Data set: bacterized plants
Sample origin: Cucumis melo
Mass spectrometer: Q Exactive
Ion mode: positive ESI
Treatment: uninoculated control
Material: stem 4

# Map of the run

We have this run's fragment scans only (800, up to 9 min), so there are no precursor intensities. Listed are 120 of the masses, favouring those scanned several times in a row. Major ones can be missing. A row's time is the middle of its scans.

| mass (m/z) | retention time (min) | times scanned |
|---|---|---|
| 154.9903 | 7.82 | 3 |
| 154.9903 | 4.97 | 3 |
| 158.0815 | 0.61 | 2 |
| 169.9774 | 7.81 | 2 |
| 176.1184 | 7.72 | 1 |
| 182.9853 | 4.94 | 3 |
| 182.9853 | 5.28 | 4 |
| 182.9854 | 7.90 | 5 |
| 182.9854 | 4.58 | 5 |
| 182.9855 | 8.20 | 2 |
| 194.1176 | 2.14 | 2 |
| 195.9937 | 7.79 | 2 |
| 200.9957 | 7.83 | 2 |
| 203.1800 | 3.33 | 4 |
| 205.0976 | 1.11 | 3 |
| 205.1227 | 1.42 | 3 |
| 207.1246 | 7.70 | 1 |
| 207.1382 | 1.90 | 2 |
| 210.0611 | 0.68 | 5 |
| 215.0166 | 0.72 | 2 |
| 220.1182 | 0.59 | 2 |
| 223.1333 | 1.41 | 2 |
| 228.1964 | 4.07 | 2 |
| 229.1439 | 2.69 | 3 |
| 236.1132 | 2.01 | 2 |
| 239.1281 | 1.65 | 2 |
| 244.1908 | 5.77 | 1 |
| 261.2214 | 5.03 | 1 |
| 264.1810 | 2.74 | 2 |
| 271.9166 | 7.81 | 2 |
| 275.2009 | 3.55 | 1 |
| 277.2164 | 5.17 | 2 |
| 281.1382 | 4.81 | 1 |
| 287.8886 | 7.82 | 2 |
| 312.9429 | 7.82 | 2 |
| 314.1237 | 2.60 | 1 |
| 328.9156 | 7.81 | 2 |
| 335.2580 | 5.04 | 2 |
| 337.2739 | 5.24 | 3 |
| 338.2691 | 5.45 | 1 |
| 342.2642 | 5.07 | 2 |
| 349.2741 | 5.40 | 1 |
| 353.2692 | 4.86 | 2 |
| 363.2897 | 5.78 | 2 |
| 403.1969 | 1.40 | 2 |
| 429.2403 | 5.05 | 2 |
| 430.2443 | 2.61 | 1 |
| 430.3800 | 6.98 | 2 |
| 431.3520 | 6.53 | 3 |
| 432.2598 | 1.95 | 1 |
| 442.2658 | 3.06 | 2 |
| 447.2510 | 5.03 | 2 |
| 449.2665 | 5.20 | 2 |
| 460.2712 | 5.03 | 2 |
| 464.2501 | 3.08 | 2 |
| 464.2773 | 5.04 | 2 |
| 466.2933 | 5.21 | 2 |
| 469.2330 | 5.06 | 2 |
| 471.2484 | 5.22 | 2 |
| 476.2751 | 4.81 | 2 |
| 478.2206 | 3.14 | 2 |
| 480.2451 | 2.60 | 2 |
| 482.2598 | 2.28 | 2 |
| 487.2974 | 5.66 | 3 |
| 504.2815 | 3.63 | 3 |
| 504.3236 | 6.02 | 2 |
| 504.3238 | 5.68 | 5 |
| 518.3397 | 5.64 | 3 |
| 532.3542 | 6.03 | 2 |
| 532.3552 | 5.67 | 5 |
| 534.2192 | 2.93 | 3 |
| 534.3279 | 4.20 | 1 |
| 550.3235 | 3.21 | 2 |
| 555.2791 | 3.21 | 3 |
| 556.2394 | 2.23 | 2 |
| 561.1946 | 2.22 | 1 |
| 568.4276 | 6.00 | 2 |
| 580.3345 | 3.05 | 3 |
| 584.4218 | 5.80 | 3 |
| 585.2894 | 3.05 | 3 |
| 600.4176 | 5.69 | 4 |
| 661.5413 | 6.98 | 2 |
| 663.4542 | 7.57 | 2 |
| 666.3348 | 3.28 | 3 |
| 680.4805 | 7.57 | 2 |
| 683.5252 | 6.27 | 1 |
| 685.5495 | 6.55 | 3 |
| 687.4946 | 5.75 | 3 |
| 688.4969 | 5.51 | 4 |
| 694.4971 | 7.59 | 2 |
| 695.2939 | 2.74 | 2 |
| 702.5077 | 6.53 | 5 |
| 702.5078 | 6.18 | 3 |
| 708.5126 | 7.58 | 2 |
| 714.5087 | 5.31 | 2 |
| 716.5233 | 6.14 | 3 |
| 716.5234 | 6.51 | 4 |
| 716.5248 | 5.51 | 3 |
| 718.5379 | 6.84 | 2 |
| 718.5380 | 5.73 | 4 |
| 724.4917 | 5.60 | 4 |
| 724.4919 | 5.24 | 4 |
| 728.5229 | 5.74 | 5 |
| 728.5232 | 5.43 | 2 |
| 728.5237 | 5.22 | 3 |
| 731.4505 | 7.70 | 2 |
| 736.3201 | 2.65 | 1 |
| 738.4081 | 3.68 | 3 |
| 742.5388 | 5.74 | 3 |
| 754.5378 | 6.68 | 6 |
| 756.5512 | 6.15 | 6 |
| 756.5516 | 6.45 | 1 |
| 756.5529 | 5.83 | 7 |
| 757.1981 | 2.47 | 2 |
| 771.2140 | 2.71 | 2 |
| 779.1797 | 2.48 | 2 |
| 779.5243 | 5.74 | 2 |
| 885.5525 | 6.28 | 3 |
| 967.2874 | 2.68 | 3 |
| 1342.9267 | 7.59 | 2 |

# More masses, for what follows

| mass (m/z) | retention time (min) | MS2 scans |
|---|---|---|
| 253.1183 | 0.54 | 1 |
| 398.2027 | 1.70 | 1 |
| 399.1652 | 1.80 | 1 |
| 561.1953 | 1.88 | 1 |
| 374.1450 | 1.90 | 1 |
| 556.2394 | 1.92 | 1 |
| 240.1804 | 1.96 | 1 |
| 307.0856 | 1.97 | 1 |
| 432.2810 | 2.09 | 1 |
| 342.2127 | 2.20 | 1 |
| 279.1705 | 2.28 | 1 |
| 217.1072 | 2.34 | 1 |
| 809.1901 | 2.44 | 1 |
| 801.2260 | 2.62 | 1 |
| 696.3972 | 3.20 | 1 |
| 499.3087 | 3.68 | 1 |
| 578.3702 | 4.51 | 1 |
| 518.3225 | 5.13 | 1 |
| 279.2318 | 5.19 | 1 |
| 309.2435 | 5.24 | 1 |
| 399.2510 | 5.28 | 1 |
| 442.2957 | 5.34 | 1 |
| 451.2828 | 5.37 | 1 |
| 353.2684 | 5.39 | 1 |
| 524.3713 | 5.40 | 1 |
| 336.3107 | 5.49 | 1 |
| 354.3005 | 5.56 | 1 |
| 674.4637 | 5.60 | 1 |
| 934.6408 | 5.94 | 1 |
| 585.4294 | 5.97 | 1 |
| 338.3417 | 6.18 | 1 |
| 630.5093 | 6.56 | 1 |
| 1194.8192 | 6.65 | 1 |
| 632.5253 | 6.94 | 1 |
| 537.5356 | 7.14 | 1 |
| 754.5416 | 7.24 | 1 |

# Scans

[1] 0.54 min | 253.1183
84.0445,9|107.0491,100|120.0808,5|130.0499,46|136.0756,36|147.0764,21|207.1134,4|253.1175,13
[M+H]+ of C12H16N2O4; a weak lead is NC(CCC(=O)NCc1ccccc1O)C(=O)O or something close to it.
Assigned peaks:
  m/z 84.0445 C4H6NO+
  m/z 107.0491 C7H7O+
  m/z 120.0808 C8H10N+
  m/z 130.0499 C5H8NO3+
  m/z 136.0756 C8H10NO+
  m/z 147.0764 C5H11N2O3+
  m/z 207.1134 C11H15N2O2+ (loss of CH2O2)
  m/z 253.1175 C12H17N2O4+ precursor

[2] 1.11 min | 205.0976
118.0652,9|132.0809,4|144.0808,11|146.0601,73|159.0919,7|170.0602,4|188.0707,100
Level 2: Tryptophan | C11H12N2O2 | [M+H]+ | NC(Cc1c[nH]c2ccccc12)C(=O)O The isomer O=C(O)CNCc1c[nH]c2ccccc12 fits about as well.
Assigned peaks:
  m/z 118.0652 C8H8N+ (loss of C3H5NO2)
  m/z 132.0809 C9H10N+ (loss of C2H3NO2)
  m/z 144.0808 C10H10N+ (loss of CH3NO2)
  m/z 146.0601 C9H8NO+ (loss of C2H5NO)
  m/z 159.0919 C10H11N2+ (loss of CH2O2)
  m/z 170.0602 C11H8NO+ (loss of H2O + NH3)
  m/z 188.0707 C11H10NO2+ (loss of NH3)

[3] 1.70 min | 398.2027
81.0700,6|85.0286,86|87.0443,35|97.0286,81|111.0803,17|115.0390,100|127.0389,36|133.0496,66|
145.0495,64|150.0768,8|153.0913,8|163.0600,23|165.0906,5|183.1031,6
[M+NH4]+ of C16H28O10; a weak lead is 3-Methyl-3-butenyl apiosyl-(1->6)-glucoside, C=C(C)CCOC1OC(COC2OCC(O)(CO)C2O)C(O)C(O)C1O or something close to it.
Chance of each structure for C16H28O10 [M+NH4]+:
  3-Methyl-3-butenyl apiosyl-(1->6)-glucoside, C=C(C)CCOC1OC(COC2OCC(O)(CO)C2O)C(O)C(O)C1O: 10%
  not listed: 90%
Assigned peaks:
  m/z 81.0700 C6H9+
  m/z 85.0286 C4H5O2+
  m/z 87.0443 C4H7O2+
  m/z 97.0286 C5H5O2+
  m/z 111.0803 C7H11O+
  m/z 115.0390 C5H7O3+
  m/z 127.0389 C6H7O3+
  m/z 133.0496 C5H9O4+
  m/z 145.0495 C6H9O4+
  m/z 150.0768 C5H12NO4+
  m/z 153.0913 C9H13O2+
  m/z 163.0600 C6H11O5+
  m/z 165.0906 C10H13O2+

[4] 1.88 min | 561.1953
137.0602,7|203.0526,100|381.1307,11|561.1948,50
Likely Tanegoside (Not validated), COc1cc(C2OCC(C(OC3OC(CO)C(O)C(O)C3O)c3ccc(O)c(OC)c3)C2CO)ccc1O or a close isomer (C26H34O12, [M+Na]+).
Chance of each structure for C26H34O12 [M+Na]+:
  Tanegoside (Not validated), COc1cc(C2OCC(C(OC3OC(CO)C(O)C(O)C3O)c3ccc(O)c(OC)c3)C2CO)ccc1O: 18%
  not listed: 82%
Assigned peaks:
  m/z 137.0602 C8H9O2+
  m/z 203.0526 C6H12NaO6+
  m/z 381.1307 C20H22NaO6+
  m/z 561.1948 C26H34NaO12+ precursor

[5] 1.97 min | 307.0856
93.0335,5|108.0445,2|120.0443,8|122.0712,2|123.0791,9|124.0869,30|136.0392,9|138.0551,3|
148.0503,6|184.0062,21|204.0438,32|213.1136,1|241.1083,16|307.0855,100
Likely Cc1cc(C)nc(NS(=O)(=O)c2ccc(NC=O)cc2)n1 (C13H14N4O3S, [M+H]+).
Chance of each structure for C13H14N4O3S [M+H]+:
  Cc1cc(C)nc(NS(=O)(=O)c2ccc(NC=O)cc2)n1: 73%
  not listed: 27%
Assigned peaks:
  m/z 93.0335 C6H5O+
  m/z 108.0445 C6H6NO+
  m/z 120.0443 C7H6NO+
  m/z 122.0712 C6H8N3+
  m/z 123.0791 C6H9N3+•
  m/z 124.0869 C6H10N3+
  m/z 136.0392 C7H6NO2+
  m/z 138.0551 C7H8NO2+
  m/z 148.0503 C7H6N3O+
  m/z 184.0062 C7H6NO3S+
  m/z 204.0438 C6H10N3O3S+
  m/z 213.1136 C12H13N4+ (loss of CH2O3S)
  m/z 241.1083 C13H13N4O+ (loss of H2O2S)
  m/z 307.0855 C13H15N4O3S+ precursor

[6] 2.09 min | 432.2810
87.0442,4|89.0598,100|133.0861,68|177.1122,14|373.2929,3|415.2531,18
Likely Nonaethylene glycol, OCCOCCOCCOCCOCCOCCOCCOCCOCCO (C18H38O10, [M+NH4]+).
Chance of each structure for C18H38O10 [M+NH4]+:
  Nonaethylene glycol, OCCOCCOCCOCCOCCOCCOCCOCCOCCO: 88%
  not listed: 12%
Assigned peaks:
  m/z 89.0598 C4H9O2+
  m/z 133.0861 C6H13O3+
  m/z 177.1122 C8H17O4+
  m/z 415.2531 C18H39O10+ (loss of NH3)

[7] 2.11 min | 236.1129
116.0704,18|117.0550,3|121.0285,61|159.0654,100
Likely triacetin, CC(=O)OCC(COC(C)=O)OC(C)=O (C9H14O6, [M+NH4]+).
Chance of each structure for C9H14O6 [M+NH4]+:
  triacetin, CC(=O)OCC(COC(C)=O)OC(C)=O: 85%
  1,1-diacetyloxypropan-2-yl acetate, CC(=O)OC(C)C(OC(C)=O)OC(C)=O: 3%
  not listed: 12%
Assigned peaks:
  m/z 121.0285 C7H5O2+
  m/z 159.0654 C7H11O4+ (loss of C2H7NO2)

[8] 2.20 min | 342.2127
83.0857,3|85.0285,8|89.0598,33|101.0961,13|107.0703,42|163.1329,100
Likely CCCCOCCOCCOC1OC(CO)C(O)C(O)C1O or a close isomer (C14H28O8, [M+NH4]+).
Assigned peaks:
  m/z 85.0285 C4H5O2+
  m/z 89.0598 C4H9O2+
  m/z 101.0961 C6H13O+
  m/z 107.0703 C4H11O3+
  m/z 163.1329 C8H19O3+

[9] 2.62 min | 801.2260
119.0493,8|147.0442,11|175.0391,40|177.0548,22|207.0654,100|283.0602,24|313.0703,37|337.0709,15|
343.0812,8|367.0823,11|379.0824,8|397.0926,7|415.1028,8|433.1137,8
[M+H]+ of C38H40O19; a weak lead is 6'''-O-Sinapoylsaponarin, COc1cc(C=CC(=O)OCC2OC(Oc3cc4oc(-c5ccc(O)cc5)cc(=O)c4c(O)c3C3OC(CO)C(O)C(O)C3O)C(O)C(O)C2O)cc(OC)c1O or something close to it. Class: Flavonoids.
Chance of each structure for C38H40O19 [M+H]+:
  6'''-O-Sinapoylsaponarin, COc1cc(C=CC(=O)OCC2OC(Oc3cc4oc(-c5ccc(O)cc5)cc(=O)c4c(O)c3C3OC(CO)C(O)C(O)C3O)C(O)C(O)C2O)cc(OC)c1O: 15%
  2''-O-(6-sinapoylglucosyl)isovitexin, COc1cc(C=CC(=O)OCC2OC(OC3C(c4c(O)cc5oc(-c6ccc(O)cc6)cc(=O)c5c4O)OC(CO)C(O)C3O)C(O)C(O)C2O)cc(OC)c1O: 9%
  not listed: 76%
Assigned peaks:
  m/z 119.0493 C8H7O+
  m/z 147.0442 C9H7O2+
  m/z 175.0391 C10H7O3+
  m/z 177.0548 C10H9O3+
  m/z 207.0654 C11H11O4+
  m/z 283.0602 C16H11O5+
  m/z 313.0703 C17H13O6+
  m/z 337.0709 C19H13O6+
  m/z 343.0812 C18H15O7+
  m/z 367.0823 C20H15O7+
  m/z 379.0824 C21H15O7+
  m/z 397.0926 C21H17O8+
  m/z 415.1028 C21H19O9+
  m/z 433.1137 C21H21O10+

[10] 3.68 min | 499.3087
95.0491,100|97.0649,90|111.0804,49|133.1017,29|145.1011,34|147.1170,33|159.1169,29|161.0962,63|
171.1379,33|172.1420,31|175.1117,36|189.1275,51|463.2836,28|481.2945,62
[M+H]+ of C30H42O6; a weak lead is C=C(C)C=CC(=O)C(C)(O)C1C(O)CC2(C)C3CC=C4C(CC(O)C(=O)C4(C)C)C3(C)C(=O)CC12C or something close to it.
Chance of each structure:
  C=C(C)C=CC(=O)C(C)(O)C1C(O)CC2(C)C3CC=C4C(CC(O)C(=O)C4(C)C)C3(C)C(=O)CC12C as [M+H]+: 45%
  Cucurbitacin D, CC(C)(O)C=CC(=O)C(C)(O)C1C(O)CC2(C)C3CC=C4C(CC(O)C(=O)C4(C)C)C3(C)C(=O)CC12C as [M+H-H2O]+: 15%
  not listed: 40%
Assigned peaks:
  m/z 95.0491 C6H7O+
  m/z 97.0649 C6H9O+
  m/z 111.0804 C7H11O+
  m/z 133.1017 C10H13+
  m/z 145.1011 C11H13+
  m/z 147.1170 C11H15+
  m/z 159.1169 C12H15+
  m/z 161.0962 C11H13O+
  m/z 171.1379 C10H19O2+
  m/z 175.1117 C12H15O+
  m/z 189.1275 C13H17O+
  m/z 463.2836 C30H39O4+ (loss of 2 H2O)
  m/z 481.2945 C30H41O5+ (loss of H2O)

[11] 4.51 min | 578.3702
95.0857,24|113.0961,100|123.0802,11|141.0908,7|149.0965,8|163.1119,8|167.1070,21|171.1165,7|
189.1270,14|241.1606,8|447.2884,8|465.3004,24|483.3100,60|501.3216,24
Level 3: C32H48O8 | [M+NH4]+ | Dihydrocucurbitacin b or isomer | CC(=O)OC(C)(C)CCC(=O)C(C)(O)C1C(O)CC2(C)C3CC=C4C(CC(O)C(=O)C4(C)C)C3(C)C(=O)CC12C.
Assigned peaks:
  m/z 95.0857 C7H11+
  m/z 113.0961 C7H13O+
  m/z 123.0802 C8H11O+
  m/z 141.0908 C8H13O2+
  m/z 149.0965 C10H13O+
  m/z 163.1119 C11H15O+
  m/z 167.1070 C10H15O2+
  m/z 171.1165 C13H15+
  m/z 189.1270 C13H17O+
  m/z 447.2884 C30H39O3+
  m/z 465.3004 C30H41O4+
  m/z 483.3100 C30H43O5+
  m/z 501.3216 C30H45O6+ (loss of C2H7NO2)

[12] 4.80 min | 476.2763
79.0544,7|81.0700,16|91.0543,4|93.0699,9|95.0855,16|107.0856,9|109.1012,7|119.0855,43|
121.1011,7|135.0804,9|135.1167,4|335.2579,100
LPE 18:3, C23H42NO7P, [M+H]+; lysophosphatidylethanolamine by its class-specific fragments.
Assigned peaks:
  m/z 79.0544 C6H7+
  m/z 81.0700 C6H9+
  m/z 93.0699 C7H9+
  m/z 95.0855 C7H11+
  m/z 107.0856 C8H11+
  m/z 109.1012 C8H13+
  m/z 119.0855 C9H11+
  m/z 121.1011 C9H13+
  m/z 135.0804 C9H11O+
  m/z 335.2579 C21H35O3+

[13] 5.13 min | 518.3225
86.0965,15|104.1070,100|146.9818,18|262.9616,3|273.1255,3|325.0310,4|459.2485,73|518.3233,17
Probably LPC 16:0, C24H50NO7P, as [M+Na]+.
Assigned peaks:
  m/z 86.0965 C5H12N+
  m/z 104.1070 C5H14NO+
  m/z 146.9818 C2H5NaO4P+
  m/z 459.2485 C21H41NaO7P+ (loss of C3H9N)
  m/z 518.3233 C24H50NNaO7P+ precursor

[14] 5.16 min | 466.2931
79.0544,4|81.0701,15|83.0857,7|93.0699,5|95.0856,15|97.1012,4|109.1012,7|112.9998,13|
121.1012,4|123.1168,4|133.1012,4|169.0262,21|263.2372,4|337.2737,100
[M+NH4]+ of C22H41O7P; a weak lead is CCCCCC=CCC=CCCCCCCCC(=O)OCC(O)COP(=O)(O)OC or something close to it.
Assigned peaks:
  m/z 81.0701 C6H9+
  m/z 83.0857 C6H11+
  m/z 93.0699 C7H9+
  m/z 95.0856 C7H11+
  m/z 97.1012 C7H13+
  m/z 109.1012 C8H13+
  m/z 112.9998 CH6O4P+
  m/z 169.0262 C4H10O5P+
  m/z 263.2372 C18H31O+
  m/z 337.2737 C21H37O3+

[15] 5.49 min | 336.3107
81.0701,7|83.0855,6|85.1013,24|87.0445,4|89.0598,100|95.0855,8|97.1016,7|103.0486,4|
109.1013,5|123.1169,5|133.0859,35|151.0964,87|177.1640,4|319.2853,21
Likely Triethylene Glycol Monododecyl Ether, CCCCCCCCCCCCOCCOCCOCCO or a close isomer (C18H38O4, [M+NH4]+). Class: Organooxygen compounds.
Assigned peaks:
  m/z 81.0701 C6H9+
  m/z 83.0855 C6H11+
  m/z 85.1013 C6H13+
  m/z 87.0445 C4H7O2+
  m/z 95.0855 C7H11+
  m/z 97.1016 C7H13+
  m/z 109.1013 C8H13+
  m/z 123.1169 C9H15+
  m/z 151.0964 C6H15O4+
  m/z 177.1640 C13H21+
  m/z 319.2853 C18H39O4+ (loss of NH3)

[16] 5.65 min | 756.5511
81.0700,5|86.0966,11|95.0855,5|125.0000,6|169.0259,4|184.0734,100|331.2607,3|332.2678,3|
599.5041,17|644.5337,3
Level 3: PC 34:3 | C42H78NO8P | [M+H]+.
Assigned peaks:
  m/z 81.0700 C6H9+
  m/z 86.0966 C5H12N+
  m/z 95.0855 C7H11+
  m/z 125.0000 C2H6O4P+
  m/z 184.0734 C5H15NO4P+
  m/z 599.5041 C39H67O4+

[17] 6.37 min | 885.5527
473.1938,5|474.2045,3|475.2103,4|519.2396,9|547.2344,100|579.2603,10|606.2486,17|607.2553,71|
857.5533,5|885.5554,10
[M+H]+ of C55H72N4O6; a weak lead is Pheophytin-b, C=Cc1c(C)c2cc3nc(c4c5[nH]c(cc6nc(cc1[nH]2)C(C=O)=C6CC)c(C)c5C(=O)C4C(=O)OC)C(CCC(=O)OCC=C(C)CCCC(C)CCCC(C)CCCC(C)C)C3C or something close to it. Class: Tetrapyrroles and derivatives.
Assigned peaks:
  m/z 519.2396 C32H31N4O3+
  m/z 547.2344 C33H31N4O4+
  m/z 579.2603 C34H35N4O5+
  m/z 606.2486 C35H34N4O6+•
  m/z 607.2553 C35H35N4O6+
  m/z 885.5554 C55H73N4O6+ precursor

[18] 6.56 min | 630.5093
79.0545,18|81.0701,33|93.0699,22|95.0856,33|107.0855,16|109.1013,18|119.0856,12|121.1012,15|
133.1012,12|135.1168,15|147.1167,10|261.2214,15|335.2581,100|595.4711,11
diacylglycerol; DG 18:3_18:3; C39H64O5; [M+NH4]+.
Assigned peaks:
  m/z 79.0545 C6H7+
  m/z 81.0701 C6H9+
  m/z 93.0699 C7H9+
  m/z 95.0856 C7H11+
  m/z 107.0855 C8H11+
  m/z 109.1013 C8H13+
  m/z 119.0856 C9H11+
  m/z 121.1012 C9H13+
  m/z 133.1012 C10H13+
  m/z 135.1168 C10H15+
  m/z 147.1167 C11H15+
  m/z 261.2214 C18H29O+
  m/z 335.2581 C21H35O3+
  m/z 595.4711 C39H63O4+ (loss of H2O + NH3)

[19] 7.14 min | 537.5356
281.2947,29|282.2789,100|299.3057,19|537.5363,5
Likely N-[2-(hexadecanoylamino)ethyl]hexadecanamide, CCCCCCCCCCCCCCCC(=O)NCCNC(=O)CCCCCCCCCCCCCCC or a close isomer (C34H68N2O2, [M+H]+).
Assigned peaks:
  m/z 281.2947 C18H37N2+
  m/z 282.2789 C18H36NO+
  m/z 299.3057 C18H39N2O+
  m/z 537.5363 C34H69N2O2+ precursor

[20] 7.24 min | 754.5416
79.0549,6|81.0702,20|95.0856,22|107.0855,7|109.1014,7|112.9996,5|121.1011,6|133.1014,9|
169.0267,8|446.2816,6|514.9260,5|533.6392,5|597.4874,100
Probably PA 39:5, C42H73O8P, as [M+NH4]+.
Assigned peaks:
  m/z 79.0549 C6H7+
  m/z 81.0702 C6H9+
  m/z 95.0856 C7H11+
  m/z 107.0855 C8H11+
  m/z 109.1014 C8H13+
  m/z 112.9996 CH6O4P+
  m/z 121.1011 C9H13+
  m/z 133.1014 C10H13+
  m/z 169.0267 C4H10O5P+

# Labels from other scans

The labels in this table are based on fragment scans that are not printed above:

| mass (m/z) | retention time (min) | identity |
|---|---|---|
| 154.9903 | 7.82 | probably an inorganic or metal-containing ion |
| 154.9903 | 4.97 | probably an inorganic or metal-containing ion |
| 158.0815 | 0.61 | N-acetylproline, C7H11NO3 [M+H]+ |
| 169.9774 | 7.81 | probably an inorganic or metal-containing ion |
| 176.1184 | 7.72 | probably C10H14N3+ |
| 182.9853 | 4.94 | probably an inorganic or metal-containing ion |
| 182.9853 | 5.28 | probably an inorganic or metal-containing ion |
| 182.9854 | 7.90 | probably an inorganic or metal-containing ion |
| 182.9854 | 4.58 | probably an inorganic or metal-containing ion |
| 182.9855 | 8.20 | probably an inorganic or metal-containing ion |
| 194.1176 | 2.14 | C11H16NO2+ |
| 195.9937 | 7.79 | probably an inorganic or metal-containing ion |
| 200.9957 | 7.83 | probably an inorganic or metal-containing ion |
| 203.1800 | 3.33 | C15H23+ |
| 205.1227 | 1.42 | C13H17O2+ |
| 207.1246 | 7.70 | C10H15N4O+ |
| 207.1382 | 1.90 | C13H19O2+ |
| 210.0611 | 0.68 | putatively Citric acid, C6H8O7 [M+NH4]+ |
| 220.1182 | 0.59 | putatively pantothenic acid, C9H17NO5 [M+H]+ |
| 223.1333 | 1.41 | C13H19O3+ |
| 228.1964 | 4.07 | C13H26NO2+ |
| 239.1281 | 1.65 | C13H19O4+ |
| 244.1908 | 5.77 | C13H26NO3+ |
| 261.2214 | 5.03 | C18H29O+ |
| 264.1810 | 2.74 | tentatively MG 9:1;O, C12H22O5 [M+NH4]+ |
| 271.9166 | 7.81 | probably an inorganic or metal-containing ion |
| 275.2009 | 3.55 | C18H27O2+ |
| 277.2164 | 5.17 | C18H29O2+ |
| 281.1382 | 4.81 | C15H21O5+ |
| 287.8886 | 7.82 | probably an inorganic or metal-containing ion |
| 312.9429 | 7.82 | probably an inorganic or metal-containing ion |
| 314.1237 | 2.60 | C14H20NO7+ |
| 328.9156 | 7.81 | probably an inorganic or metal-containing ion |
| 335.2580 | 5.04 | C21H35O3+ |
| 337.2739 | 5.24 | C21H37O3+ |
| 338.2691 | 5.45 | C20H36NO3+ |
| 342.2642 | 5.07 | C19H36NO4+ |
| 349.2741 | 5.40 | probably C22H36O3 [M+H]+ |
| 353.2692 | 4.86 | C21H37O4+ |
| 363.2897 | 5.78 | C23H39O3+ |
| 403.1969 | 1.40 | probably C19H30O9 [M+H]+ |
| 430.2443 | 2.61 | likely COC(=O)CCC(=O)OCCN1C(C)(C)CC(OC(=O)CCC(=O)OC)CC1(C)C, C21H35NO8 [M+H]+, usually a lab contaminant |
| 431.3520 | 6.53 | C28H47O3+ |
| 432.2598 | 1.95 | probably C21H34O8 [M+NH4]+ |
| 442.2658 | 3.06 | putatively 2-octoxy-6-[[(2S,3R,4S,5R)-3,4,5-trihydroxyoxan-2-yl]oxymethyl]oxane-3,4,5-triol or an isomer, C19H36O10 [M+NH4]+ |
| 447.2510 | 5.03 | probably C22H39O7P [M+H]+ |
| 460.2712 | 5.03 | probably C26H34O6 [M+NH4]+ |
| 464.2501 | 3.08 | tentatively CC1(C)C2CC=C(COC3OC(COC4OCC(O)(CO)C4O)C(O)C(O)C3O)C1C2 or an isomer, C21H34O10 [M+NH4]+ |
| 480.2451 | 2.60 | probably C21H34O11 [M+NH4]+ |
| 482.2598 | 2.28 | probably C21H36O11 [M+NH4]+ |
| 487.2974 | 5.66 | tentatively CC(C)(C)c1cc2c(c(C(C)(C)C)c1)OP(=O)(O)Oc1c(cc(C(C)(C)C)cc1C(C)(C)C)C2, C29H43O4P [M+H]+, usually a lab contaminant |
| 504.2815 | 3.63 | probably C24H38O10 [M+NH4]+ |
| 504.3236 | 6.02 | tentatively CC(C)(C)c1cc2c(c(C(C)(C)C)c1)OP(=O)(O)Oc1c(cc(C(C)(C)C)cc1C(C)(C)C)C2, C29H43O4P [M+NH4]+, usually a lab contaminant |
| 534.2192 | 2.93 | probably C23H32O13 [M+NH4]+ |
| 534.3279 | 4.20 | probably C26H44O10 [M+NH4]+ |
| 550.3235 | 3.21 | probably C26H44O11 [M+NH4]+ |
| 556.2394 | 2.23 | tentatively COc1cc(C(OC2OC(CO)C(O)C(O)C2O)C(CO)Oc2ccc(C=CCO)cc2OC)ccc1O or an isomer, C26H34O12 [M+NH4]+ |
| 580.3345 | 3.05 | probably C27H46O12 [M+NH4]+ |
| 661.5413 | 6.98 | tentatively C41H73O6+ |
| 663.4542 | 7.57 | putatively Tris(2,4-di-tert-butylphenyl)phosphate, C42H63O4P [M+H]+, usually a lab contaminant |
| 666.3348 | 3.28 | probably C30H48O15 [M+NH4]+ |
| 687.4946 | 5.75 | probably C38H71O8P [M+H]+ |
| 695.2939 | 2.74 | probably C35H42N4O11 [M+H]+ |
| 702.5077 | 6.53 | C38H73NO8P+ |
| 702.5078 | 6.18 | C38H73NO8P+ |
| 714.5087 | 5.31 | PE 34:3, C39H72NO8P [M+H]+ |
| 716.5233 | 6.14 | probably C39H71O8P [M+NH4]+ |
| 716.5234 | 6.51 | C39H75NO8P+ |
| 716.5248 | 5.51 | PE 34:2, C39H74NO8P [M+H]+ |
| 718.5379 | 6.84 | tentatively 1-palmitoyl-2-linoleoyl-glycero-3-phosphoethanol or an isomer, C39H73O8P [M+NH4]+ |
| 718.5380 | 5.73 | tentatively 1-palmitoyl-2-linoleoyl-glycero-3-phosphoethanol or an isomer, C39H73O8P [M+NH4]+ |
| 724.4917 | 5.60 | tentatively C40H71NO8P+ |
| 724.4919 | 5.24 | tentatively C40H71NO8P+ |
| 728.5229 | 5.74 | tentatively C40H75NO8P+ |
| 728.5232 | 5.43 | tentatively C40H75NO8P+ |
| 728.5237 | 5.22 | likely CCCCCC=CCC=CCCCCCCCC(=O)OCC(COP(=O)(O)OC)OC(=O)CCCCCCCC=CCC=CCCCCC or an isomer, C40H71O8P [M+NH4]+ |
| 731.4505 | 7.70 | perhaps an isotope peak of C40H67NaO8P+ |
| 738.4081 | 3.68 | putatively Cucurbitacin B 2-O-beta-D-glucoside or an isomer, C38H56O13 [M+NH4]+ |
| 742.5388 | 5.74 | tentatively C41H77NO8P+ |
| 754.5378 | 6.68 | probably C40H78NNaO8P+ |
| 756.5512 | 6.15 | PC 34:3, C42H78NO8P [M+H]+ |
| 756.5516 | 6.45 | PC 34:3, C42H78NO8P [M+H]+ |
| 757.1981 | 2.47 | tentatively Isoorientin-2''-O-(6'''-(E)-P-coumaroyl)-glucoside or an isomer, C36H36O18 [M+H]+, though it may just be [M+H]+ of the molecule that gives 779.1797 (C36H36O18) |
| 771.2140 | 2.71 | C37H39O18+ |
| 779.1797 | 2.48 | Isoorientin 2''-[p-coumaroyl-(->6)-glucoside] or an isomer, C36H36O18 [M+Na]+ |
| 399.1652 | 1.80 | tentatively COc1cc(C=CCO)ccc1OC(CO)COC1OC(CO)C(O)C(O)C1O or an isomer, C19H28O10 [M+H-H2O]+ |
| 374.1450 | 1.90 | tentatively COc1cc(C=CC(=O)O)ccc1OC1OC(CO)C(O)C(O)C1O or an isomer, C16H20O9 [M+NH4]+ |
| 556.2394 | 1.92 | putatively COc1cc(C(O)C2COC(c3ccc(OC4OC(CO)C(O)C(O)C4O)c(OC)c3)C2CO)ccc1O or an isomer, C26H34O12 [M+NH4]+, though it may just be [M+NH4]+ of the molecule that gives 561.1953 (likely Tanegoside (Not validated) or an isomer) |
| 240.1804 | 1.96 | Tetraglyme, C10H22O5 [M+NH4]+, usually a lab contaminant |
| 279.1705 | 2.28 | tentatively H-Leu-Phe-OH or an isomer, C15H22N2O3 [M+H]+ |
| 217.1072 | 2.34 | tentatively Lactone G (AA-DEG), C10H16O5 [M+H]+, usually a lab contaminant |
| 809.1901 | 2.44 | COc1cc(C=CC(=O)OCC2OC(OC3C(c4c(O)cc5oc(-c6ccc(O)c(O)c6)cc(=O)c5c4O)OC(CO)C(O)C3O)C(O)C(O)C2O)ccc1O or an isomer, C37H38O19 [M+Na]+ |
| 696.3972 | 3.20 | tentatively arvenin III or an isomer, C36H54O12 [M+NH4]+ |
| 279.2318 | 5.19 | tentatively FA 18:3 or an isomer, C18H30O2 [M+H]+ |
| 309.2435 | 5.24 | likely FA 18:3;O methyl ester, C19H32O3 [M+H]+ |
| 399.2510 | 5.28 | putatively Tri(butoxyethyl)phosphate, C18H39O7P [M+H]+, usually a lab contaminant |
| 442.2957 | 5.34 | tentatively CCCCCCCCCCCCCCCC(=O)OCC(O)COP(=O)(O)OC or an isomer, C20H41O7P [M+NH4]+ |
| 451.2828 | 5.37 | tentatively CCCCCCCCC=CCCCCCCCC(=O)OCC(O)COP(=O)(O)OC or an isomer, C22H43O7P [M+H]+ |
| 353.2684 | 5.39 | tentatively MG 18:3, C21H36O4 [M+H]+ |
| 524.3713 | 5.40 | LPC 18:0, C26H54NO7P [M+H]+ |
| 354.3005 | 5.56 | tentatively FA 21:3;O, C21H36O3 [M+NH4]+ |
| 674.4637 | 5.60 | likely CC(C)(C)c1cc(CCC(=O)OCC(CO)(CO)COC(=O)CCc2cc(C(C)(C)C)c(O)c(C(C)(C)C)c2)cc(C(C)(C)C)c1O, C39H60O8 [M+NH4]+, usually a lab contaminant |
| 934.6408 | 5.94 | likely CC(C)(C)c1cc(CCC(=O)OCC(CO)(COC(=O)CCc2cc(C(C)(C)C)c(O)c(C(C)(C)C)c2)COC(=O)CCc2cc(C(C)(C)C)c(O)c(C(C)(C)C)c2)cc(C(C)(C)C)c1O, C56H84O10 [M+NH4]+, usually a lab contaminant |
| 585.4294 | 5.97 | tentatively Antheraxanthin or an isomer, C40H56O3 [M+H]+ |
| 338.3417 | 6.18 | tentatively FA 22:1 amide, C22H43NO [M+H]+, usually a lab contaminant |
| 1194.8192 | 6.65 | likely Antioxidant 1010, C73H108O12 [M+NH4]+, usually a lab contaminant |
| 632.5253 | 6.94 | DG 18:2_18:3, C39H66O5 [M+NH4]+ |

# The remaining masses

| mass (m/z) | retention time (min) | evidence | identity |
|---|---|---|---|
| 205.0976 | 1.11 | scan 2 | putatively Tryptophan or an isomer, C11H12N2O2 [M+H]+ |
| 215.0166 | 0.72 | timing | probably [M+Na]+ of the molecule that gives 210.0611 (putatively Citric acid) |
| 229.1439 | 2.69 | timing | probably [M+H-H2O]+ of the molecule that gives 264.1810 (tentatively MG 9:1;O) |
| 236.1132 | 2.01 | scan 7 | likely triacetin, C9H14O6 [M+NH4]+ |
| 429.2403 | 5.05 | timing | probably [M+H-H2O]+ of the molecule that gives 447.2510 (C22H39O7P) |
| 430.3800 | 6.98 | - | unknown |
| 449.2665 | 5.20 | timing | probably [M+H]+ of the molecule that gives 466.2933 (tentatively CCCCCC=CCC=CCCCCCCCC(=O)OCC(O)COP(=O)(O)OC or an isomer) |
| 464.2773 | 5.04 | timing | probably [M+NH4]+ of the molecule that gives 447.2510 (C22H39O7P) |
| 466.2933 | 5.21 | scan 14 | tentatively CCCCCC=CCC=CCCCCCCCC(=O)OCC(O)COP(=O)(O)OC or an isomer, C22H41O7P [M+NH4]+ |
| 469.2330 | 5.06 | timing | probably [M+Na]+ of the molecule that gives 447.2510 (C22H39O7P) |
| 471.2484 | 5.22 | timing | probably [M+Na]+ of the molecule that gives 466.2933 (tentatively CCCCCC=CCC=CCCCCCCCC(=O)OCC(O)COP(=O)(O)OC or an isomer) |
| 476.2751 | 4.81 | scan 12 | LPE 18:3, C23H42NO7P [M+H]+ |
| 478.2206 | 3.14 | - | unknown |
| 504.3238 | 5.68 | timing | probably [M+NH4]+ of the molecule that gives 487.2974 (C29H43O4P), usually a lab contaminant |
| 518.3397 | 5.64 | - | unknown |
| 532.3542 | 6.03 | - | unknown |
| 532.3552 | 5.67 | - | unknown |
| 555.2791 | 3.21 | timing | probably [M+Na]+ of the molecule that gives 550.3235 (C26H44O11) |
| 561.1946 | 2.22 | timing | probably [M+Na]+ of the molecule that gives 556.2394 (C26H34O12) |
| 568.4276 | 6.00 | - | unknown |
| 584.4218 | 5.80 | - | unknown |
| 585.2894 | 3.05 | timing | probably [M+Na]+ of the molecule that gives 580.3345 (C27H46O12) |
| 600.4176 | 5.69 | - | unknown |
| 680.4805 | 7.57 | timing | probably [M+NH4]+ of the molecule that gives 663.4542 (putatively Tris(2,4-di-tert-butylphenyl)phosphate), usually a lab contaminant |
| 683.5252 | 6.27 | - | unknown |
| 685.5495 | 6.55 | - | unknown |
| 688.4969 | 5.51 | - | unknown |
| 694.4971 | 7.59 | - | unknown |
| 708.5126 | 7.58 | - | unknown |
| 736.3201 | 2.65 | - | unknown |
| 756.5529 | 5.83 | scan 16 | PC 34:3, C42H78NO8P [M+H]+ |
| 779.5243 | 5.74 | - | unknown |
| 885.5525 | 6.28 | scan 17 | tentatively Pheophytin-b or an isomer, C55H72N4O6 [M+H]+ |
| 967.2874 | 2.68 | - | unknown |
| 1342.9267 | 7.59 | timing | probably [2M+NH4]+ of the molecule that gives 663.4542 (putatively Tris(2,4-di-tert-butylphenyl)phosphate), usually a lab contaminant |
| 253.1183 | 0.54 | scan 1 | tentatively NC(CCC(=O)NCc1ccccc1O)C(=O)O or an isomer, C12H16N2O4 [M+H]+ |
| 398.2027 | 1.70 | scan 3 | tentatively 3-Methyl-3-butenyl apiosyl-(1->6)-glucoside or an isomer, C16H28O10 [M+NH4]+ |
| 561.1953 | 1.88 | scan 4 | likely Tanegoside (Not validated) or an isomer, C26H34O12 [M+Na]+ |
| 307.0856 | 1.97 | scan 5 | likely Cc1cc(C)nc(NS(=O)(=O)c2ccc(NC=O)cc2)n1, C13H14N4O3S [M+H]+ |
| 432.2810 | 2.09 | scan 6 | likely Nonaethylene glycol, C18H38O10 [M+NH4]+, usually a lab contaminant |
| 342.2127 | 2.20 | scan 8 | likely CCCCOCCOCCOC1OC(CO)C(O)C(O)C1O or an isomer, C14H28O8 [M+NH4]+, usually a lab contaminant |
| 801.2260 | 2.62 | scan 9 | tentatively 6'''-O-Sinapoylsaponarin or an isomer, C38H40O19 [M+H]+ |
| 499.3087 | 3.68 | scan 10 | tentatively C=C(C)C=CC(=O)C(C)(O)C1C(O)CC2(C)C3CC=C4C(CC(O)C(=O)C4(C)C)C3(C)C(=O)CC12C or an isomer, C30H42O6 [M+H]+ |
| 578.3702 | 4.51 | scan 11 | tentatively Dihydrocucurbitacin b or an isomer, C32H48O8 [M+NH4]+ |
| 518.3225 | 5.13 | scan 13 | likely LPC 16:0, C24H50NO7P [M+Na]+ |
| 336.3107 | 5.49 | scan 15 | likely Triethylene Glycol Monododecyl Ether or an isomer, C18H38O4 [M+NH4]+, usually a lab contaminant |
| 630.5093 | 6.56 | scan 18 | DG 18:3_18:3, C39H64O5 [M+NH4]+ |
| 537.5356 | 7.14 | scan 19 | likely N-[2-(hexadecanoylamino)ethyl]hexadecanamide or an isomer, C34H68N2O2 [M+H]+, usually a lab contaminant |
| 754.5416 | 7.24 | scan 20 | likely PA 39:5, C42H73O8P [M+NH4]+ |

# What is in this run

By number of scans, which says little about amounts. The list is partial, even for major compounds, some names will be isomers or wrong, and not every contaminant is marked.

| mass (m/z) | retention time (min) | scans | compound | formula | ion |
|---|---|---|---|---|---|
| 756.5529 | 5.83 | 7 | PC 34:3 | C42H78NO8P | [M+H]+ |
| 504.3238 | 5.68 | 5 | tentatively CC(C)(C)c1cc2c(c(C(C)(C)C)c1)OP(=O)(O)Oc1c(cc(C(C)(C)C)cc1C(C)(C)C)C2, usually a lab contaminant | C29H43O4P | probably [M+NH4]+ |
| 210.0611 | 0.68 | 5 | putatively Citric acid | C6H8O7 | [M+NH4]+ |
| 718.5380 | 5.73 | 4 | tentatively 1-palmitoyl-2-linoleoyl-glycero-3-phosphoethanol or an isomer | C39H73O8P | [M+NH4]+ |
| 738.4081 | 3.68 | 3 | putatively Cucurbitacin B 2-O-beta-D-glucoside or an isomer | C38H56O13 | [M+NH4]+ |
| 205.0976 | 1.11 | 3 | putatively Tryptophan or an isomer | C11H12N2O2 | [M+H]+ |
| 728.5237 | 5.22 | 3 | likely CCCCCC=CCC=CCCCCCCCC(=O)OCC(COP(=O)(O)OC)OC(=O)CCCCCCCC=CCC=CCCCCC or an isomer | C40H71O8P | [M+NH4]+ |
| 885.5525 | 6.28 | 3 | tentatively Pheophytin-b or an isomer | C55H72N4O6 | [M+H]+ |
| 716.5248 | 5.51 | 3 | PE 34:2 | C39H74NO8P | [M+H]+ |
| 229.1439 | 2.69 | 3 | tentatively MG 9:1;O | C12H22O5 | probably [M+H-H2O]+ |
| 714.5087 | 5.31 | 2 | PE 34:3 | C39H72NO8P | [M+H]+ |
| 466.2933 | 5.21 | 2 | tentatively CCCCCC=CCC=CCCCCCCCC(=O)OCC(O)COP(=O)(O)OC or an isomer | C22H41O7P | [M+NH4]+ |
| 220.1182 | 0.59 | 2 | putatively pantothenic acid | C9H17NO5 | [M+H]+ |
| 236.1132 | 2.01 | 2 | likely triacetin | C9H14O6 | [M+NH4]+ |
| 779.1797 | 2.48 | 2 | Isoorientin 2''-[p-coumaroyl-(->6)-glucoside] or an isomer | C36H36O18 | [M+Na]+ |
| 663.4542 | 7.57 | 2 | putatively Tris(2,4-di-tert-butylphenyl)phosphate, usually a lab contaminant | C42H63O4P | [M+H]+ |
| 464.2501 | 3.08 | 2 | tentatively CC1(C)C2CC=C(COC3OC(COC4OCC(O)(CO)C4O)C(O)C(O)C3O)C1C2 or an isomer | C21H34O10 | [M+NH4]+ |
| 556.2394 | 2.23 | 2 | tentatively COc1cc(C(OC2OC(CO)C(O)C(O)C2O)C(CO)Oc2ccc(C=CCO)cc2OC)ccc1O or an isomer | C26H34O12 | [M+NH4]+ |
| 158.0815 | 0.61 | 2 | N-acetylproline | C7H11NO3 | [M+H]+ |
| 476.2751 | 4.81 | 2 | LPE 18:3 | C23H42NO7P | [M+H]+ |
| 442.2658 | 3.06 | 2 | putatively 2-octoxy-6-[[(2S,3R,4S,5R)-3,4,5-trihydroxyoxan-2-yl]oxymethyl]oxane-3,4,5-triol or an isomer | C19H36O10 | [M+NH4]+ |
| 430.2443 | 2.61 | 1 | likely COC(=O)CCC(=O)OCCN1C(C)(C)CC(OC(=O)CCC(=O)OC)CC1(C)C, usually a lab contaminant | C21H35NO8 | [M+H]+ |
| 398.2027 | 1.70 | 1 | tentatively 3-Methyl-3-butenyl apiosyl-(1->6)-glucoside or an isomer | C16H28O10 | [M+NH4]+ |
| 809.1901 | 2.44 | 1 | COc1cc(C=CC(=O)OCC2OC(OC3C(c4c(O)cc5oc(-c6ccc(O)c(O)c6)cc(=O)c5c4O)OC(CO)C(O)C3O)C(O)C(O)C2O)ccc1O or an isomer | C37H38O19 | [M+Na]+ |
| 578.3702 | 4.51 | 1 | tentatively Dihydrocucurbitacin b or an isomer | C32H48O8 | [M+NH4]+ |
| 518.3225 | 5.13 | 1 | likely LPC 16:0 | C24H50NO7P | [M+Na]+ |
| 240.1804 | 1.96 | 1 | Tetraglyme, usually a lab contaminant | C10H22O5 | [M+NH4]+ |
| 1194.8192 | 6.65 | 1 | likely Antioxidant 1010, usually a lab contaminant | C73H108O12 | [M+NH4]+ |
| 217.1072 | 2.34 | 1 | tentatively Lactone G (AA-DEG), usually a lab contaminant | C10H16O5 | [M+H]+ |
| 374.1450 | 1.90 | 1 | tentatively COc1cc(C=CC(=O)O)ccc1OC1OC(CO)C(O)C(O)C1O or an isomer | C16H20O9 | [M+NH4]+ |
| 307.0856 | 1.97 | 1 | likely Cc1cc(C)nc(NS(=O)(=O)c2ccc(NC=O)cc2)n1 | C13H14N4O3S | [M+H]+ |
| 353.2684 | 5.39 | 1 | tentatively MG 18:3 | C21H36O4 | [M+H]+ |
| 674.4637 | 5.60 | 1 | likely CC(C)(C)c1cc(CCC(=O)OCC(CO)(CO)COC(=O)CCc2cc(C(C)(C)C)c(O)c(C(C)(C)C)c2)cc(C(C)(C)C)c1O, usually a lab contaminant | C39H60O8 | [M+NH4]+ |
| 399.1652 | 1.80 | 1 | tentatively COc1cc(C=CCO)ccc1OC(CO)COC1OC(CO)C(O)C(O)C1O or an isomer | C19H28O10 | [M+H-H2O]+ |
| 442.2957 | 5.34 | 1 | tentatively CCCCCCCCCCCCCCCC(=O)OCC(O)COP(=O)(O)OC or an isomer | C20H41O7P | [M+NH4]+ |
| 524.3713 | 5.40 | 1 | LPC 18:0 | C26H54NO7P | [M+H]+ |
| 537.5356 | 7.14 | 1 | likely N-[2-(hexadecanoylamino)ethyl]hexadecanamide or an isomer, usually a lab contaminant | C34H68N2O2 | [M+H]+ |
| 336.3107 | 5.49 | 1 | likely Triethylene Glycol Monododecyl Ether or an isomer, usually a lab contaminant | C18H38O4 | [M+NH4]+ |
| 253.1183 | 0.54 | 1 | tentatively NC(CCC(=O)NCc1ccccc1O)C(=O)O or an isomer | C12H16N2O4 | [M+H]+ |
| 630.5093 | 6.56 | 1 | DG 18:3_18:3 | C39H64O5 | [M+NH4]+ |
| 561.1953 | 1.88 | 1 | likely Tanegoside (Not validated) or an isomer | C26H34O12 | [M+Na]+ |
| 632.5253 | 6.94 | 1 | DG 18:2_18:3 | C39H66O5 | [M+NH4]+ |
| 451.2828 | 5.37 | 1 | tentatively CCCCCCCCC=CCCCCCCCC(=O)OCC(O)COP(=O)(O)OC or an isomer | C22H43O7P | [M+H]+ |
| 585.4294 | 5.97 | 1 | tentatively Antheraxanthin or an isomer | C40H56O3 | [M+H]+ |
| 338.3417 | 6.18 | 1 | tentatively FA 22:1 amide, usually a lab contaminant | C22H43NO | [M+H]+ |
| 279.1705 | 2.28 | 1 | tentatively H-Leu-Phe-OH or an isomer | C15H22N2O3 | [M+H]+ |
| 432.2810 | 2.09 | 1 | likely Nonaethylene glycol, usually a lab contaminant | C18H38O10 | [M+NH4]+ |
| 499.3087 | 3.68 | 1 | tentatively C=C(C)C=CC(=O)C(C)(O)C1C(O)CC2(C)C3CC=C4C(CC(O)C(=O)C4(C)C)C3(C)C(=O)CC12C or an isomer | C30H42O6 | [M+H]+ |
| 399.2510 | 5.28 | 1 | putatively Tri(butoxyethyl)phosphate, usually a lab contaminant | C18H39O7P | [M+H]+ |
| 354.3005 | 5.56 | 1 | tentatively FA 21:3;O | C21H36O3 | [M+NH4]+ |
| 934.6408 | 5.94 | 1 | likely CC(C)(C)c1cc(CCC(=O)OCC(CO)(COC(=O)CCc2cc(C(C)(C)C)c(O)c(C(C)(C)C)c2)COC(=O)CCc2cc(C(C)(C)C)c(O)c(C(C)(C)C)c2)cc(C(C)(C)C)c1O, usually a lab contaminant | C56H84O10 | [M+NH4]+ |
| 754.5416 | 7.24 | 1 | likely PA 39:5 | C42H73O8P | [M+NH4]+ |
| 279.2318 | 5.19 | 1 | tentatively FA 18:3 or an isomer | C18H30O2 | [M+H]+ |
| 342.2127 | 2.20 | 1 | likely CCCCOCCOCCOC1OC(CO)C(O)C(O)C1O or an isomer, usually a lab contaminant | C14H28O8 | [M+NH4]+ |
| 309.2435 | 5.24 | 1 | likely FA 18:3;O methyl ester | C19H32O3 | [M+H]+ |
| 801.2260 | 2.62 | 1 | tentatively 6'''-O-Sinapoylsaponarin or an isomer | C38H40O19 | [M+H]+ |
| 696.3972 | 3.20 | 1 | tentatively arvenin III or an isomer | C36H54O12 | [M+NH4]+ |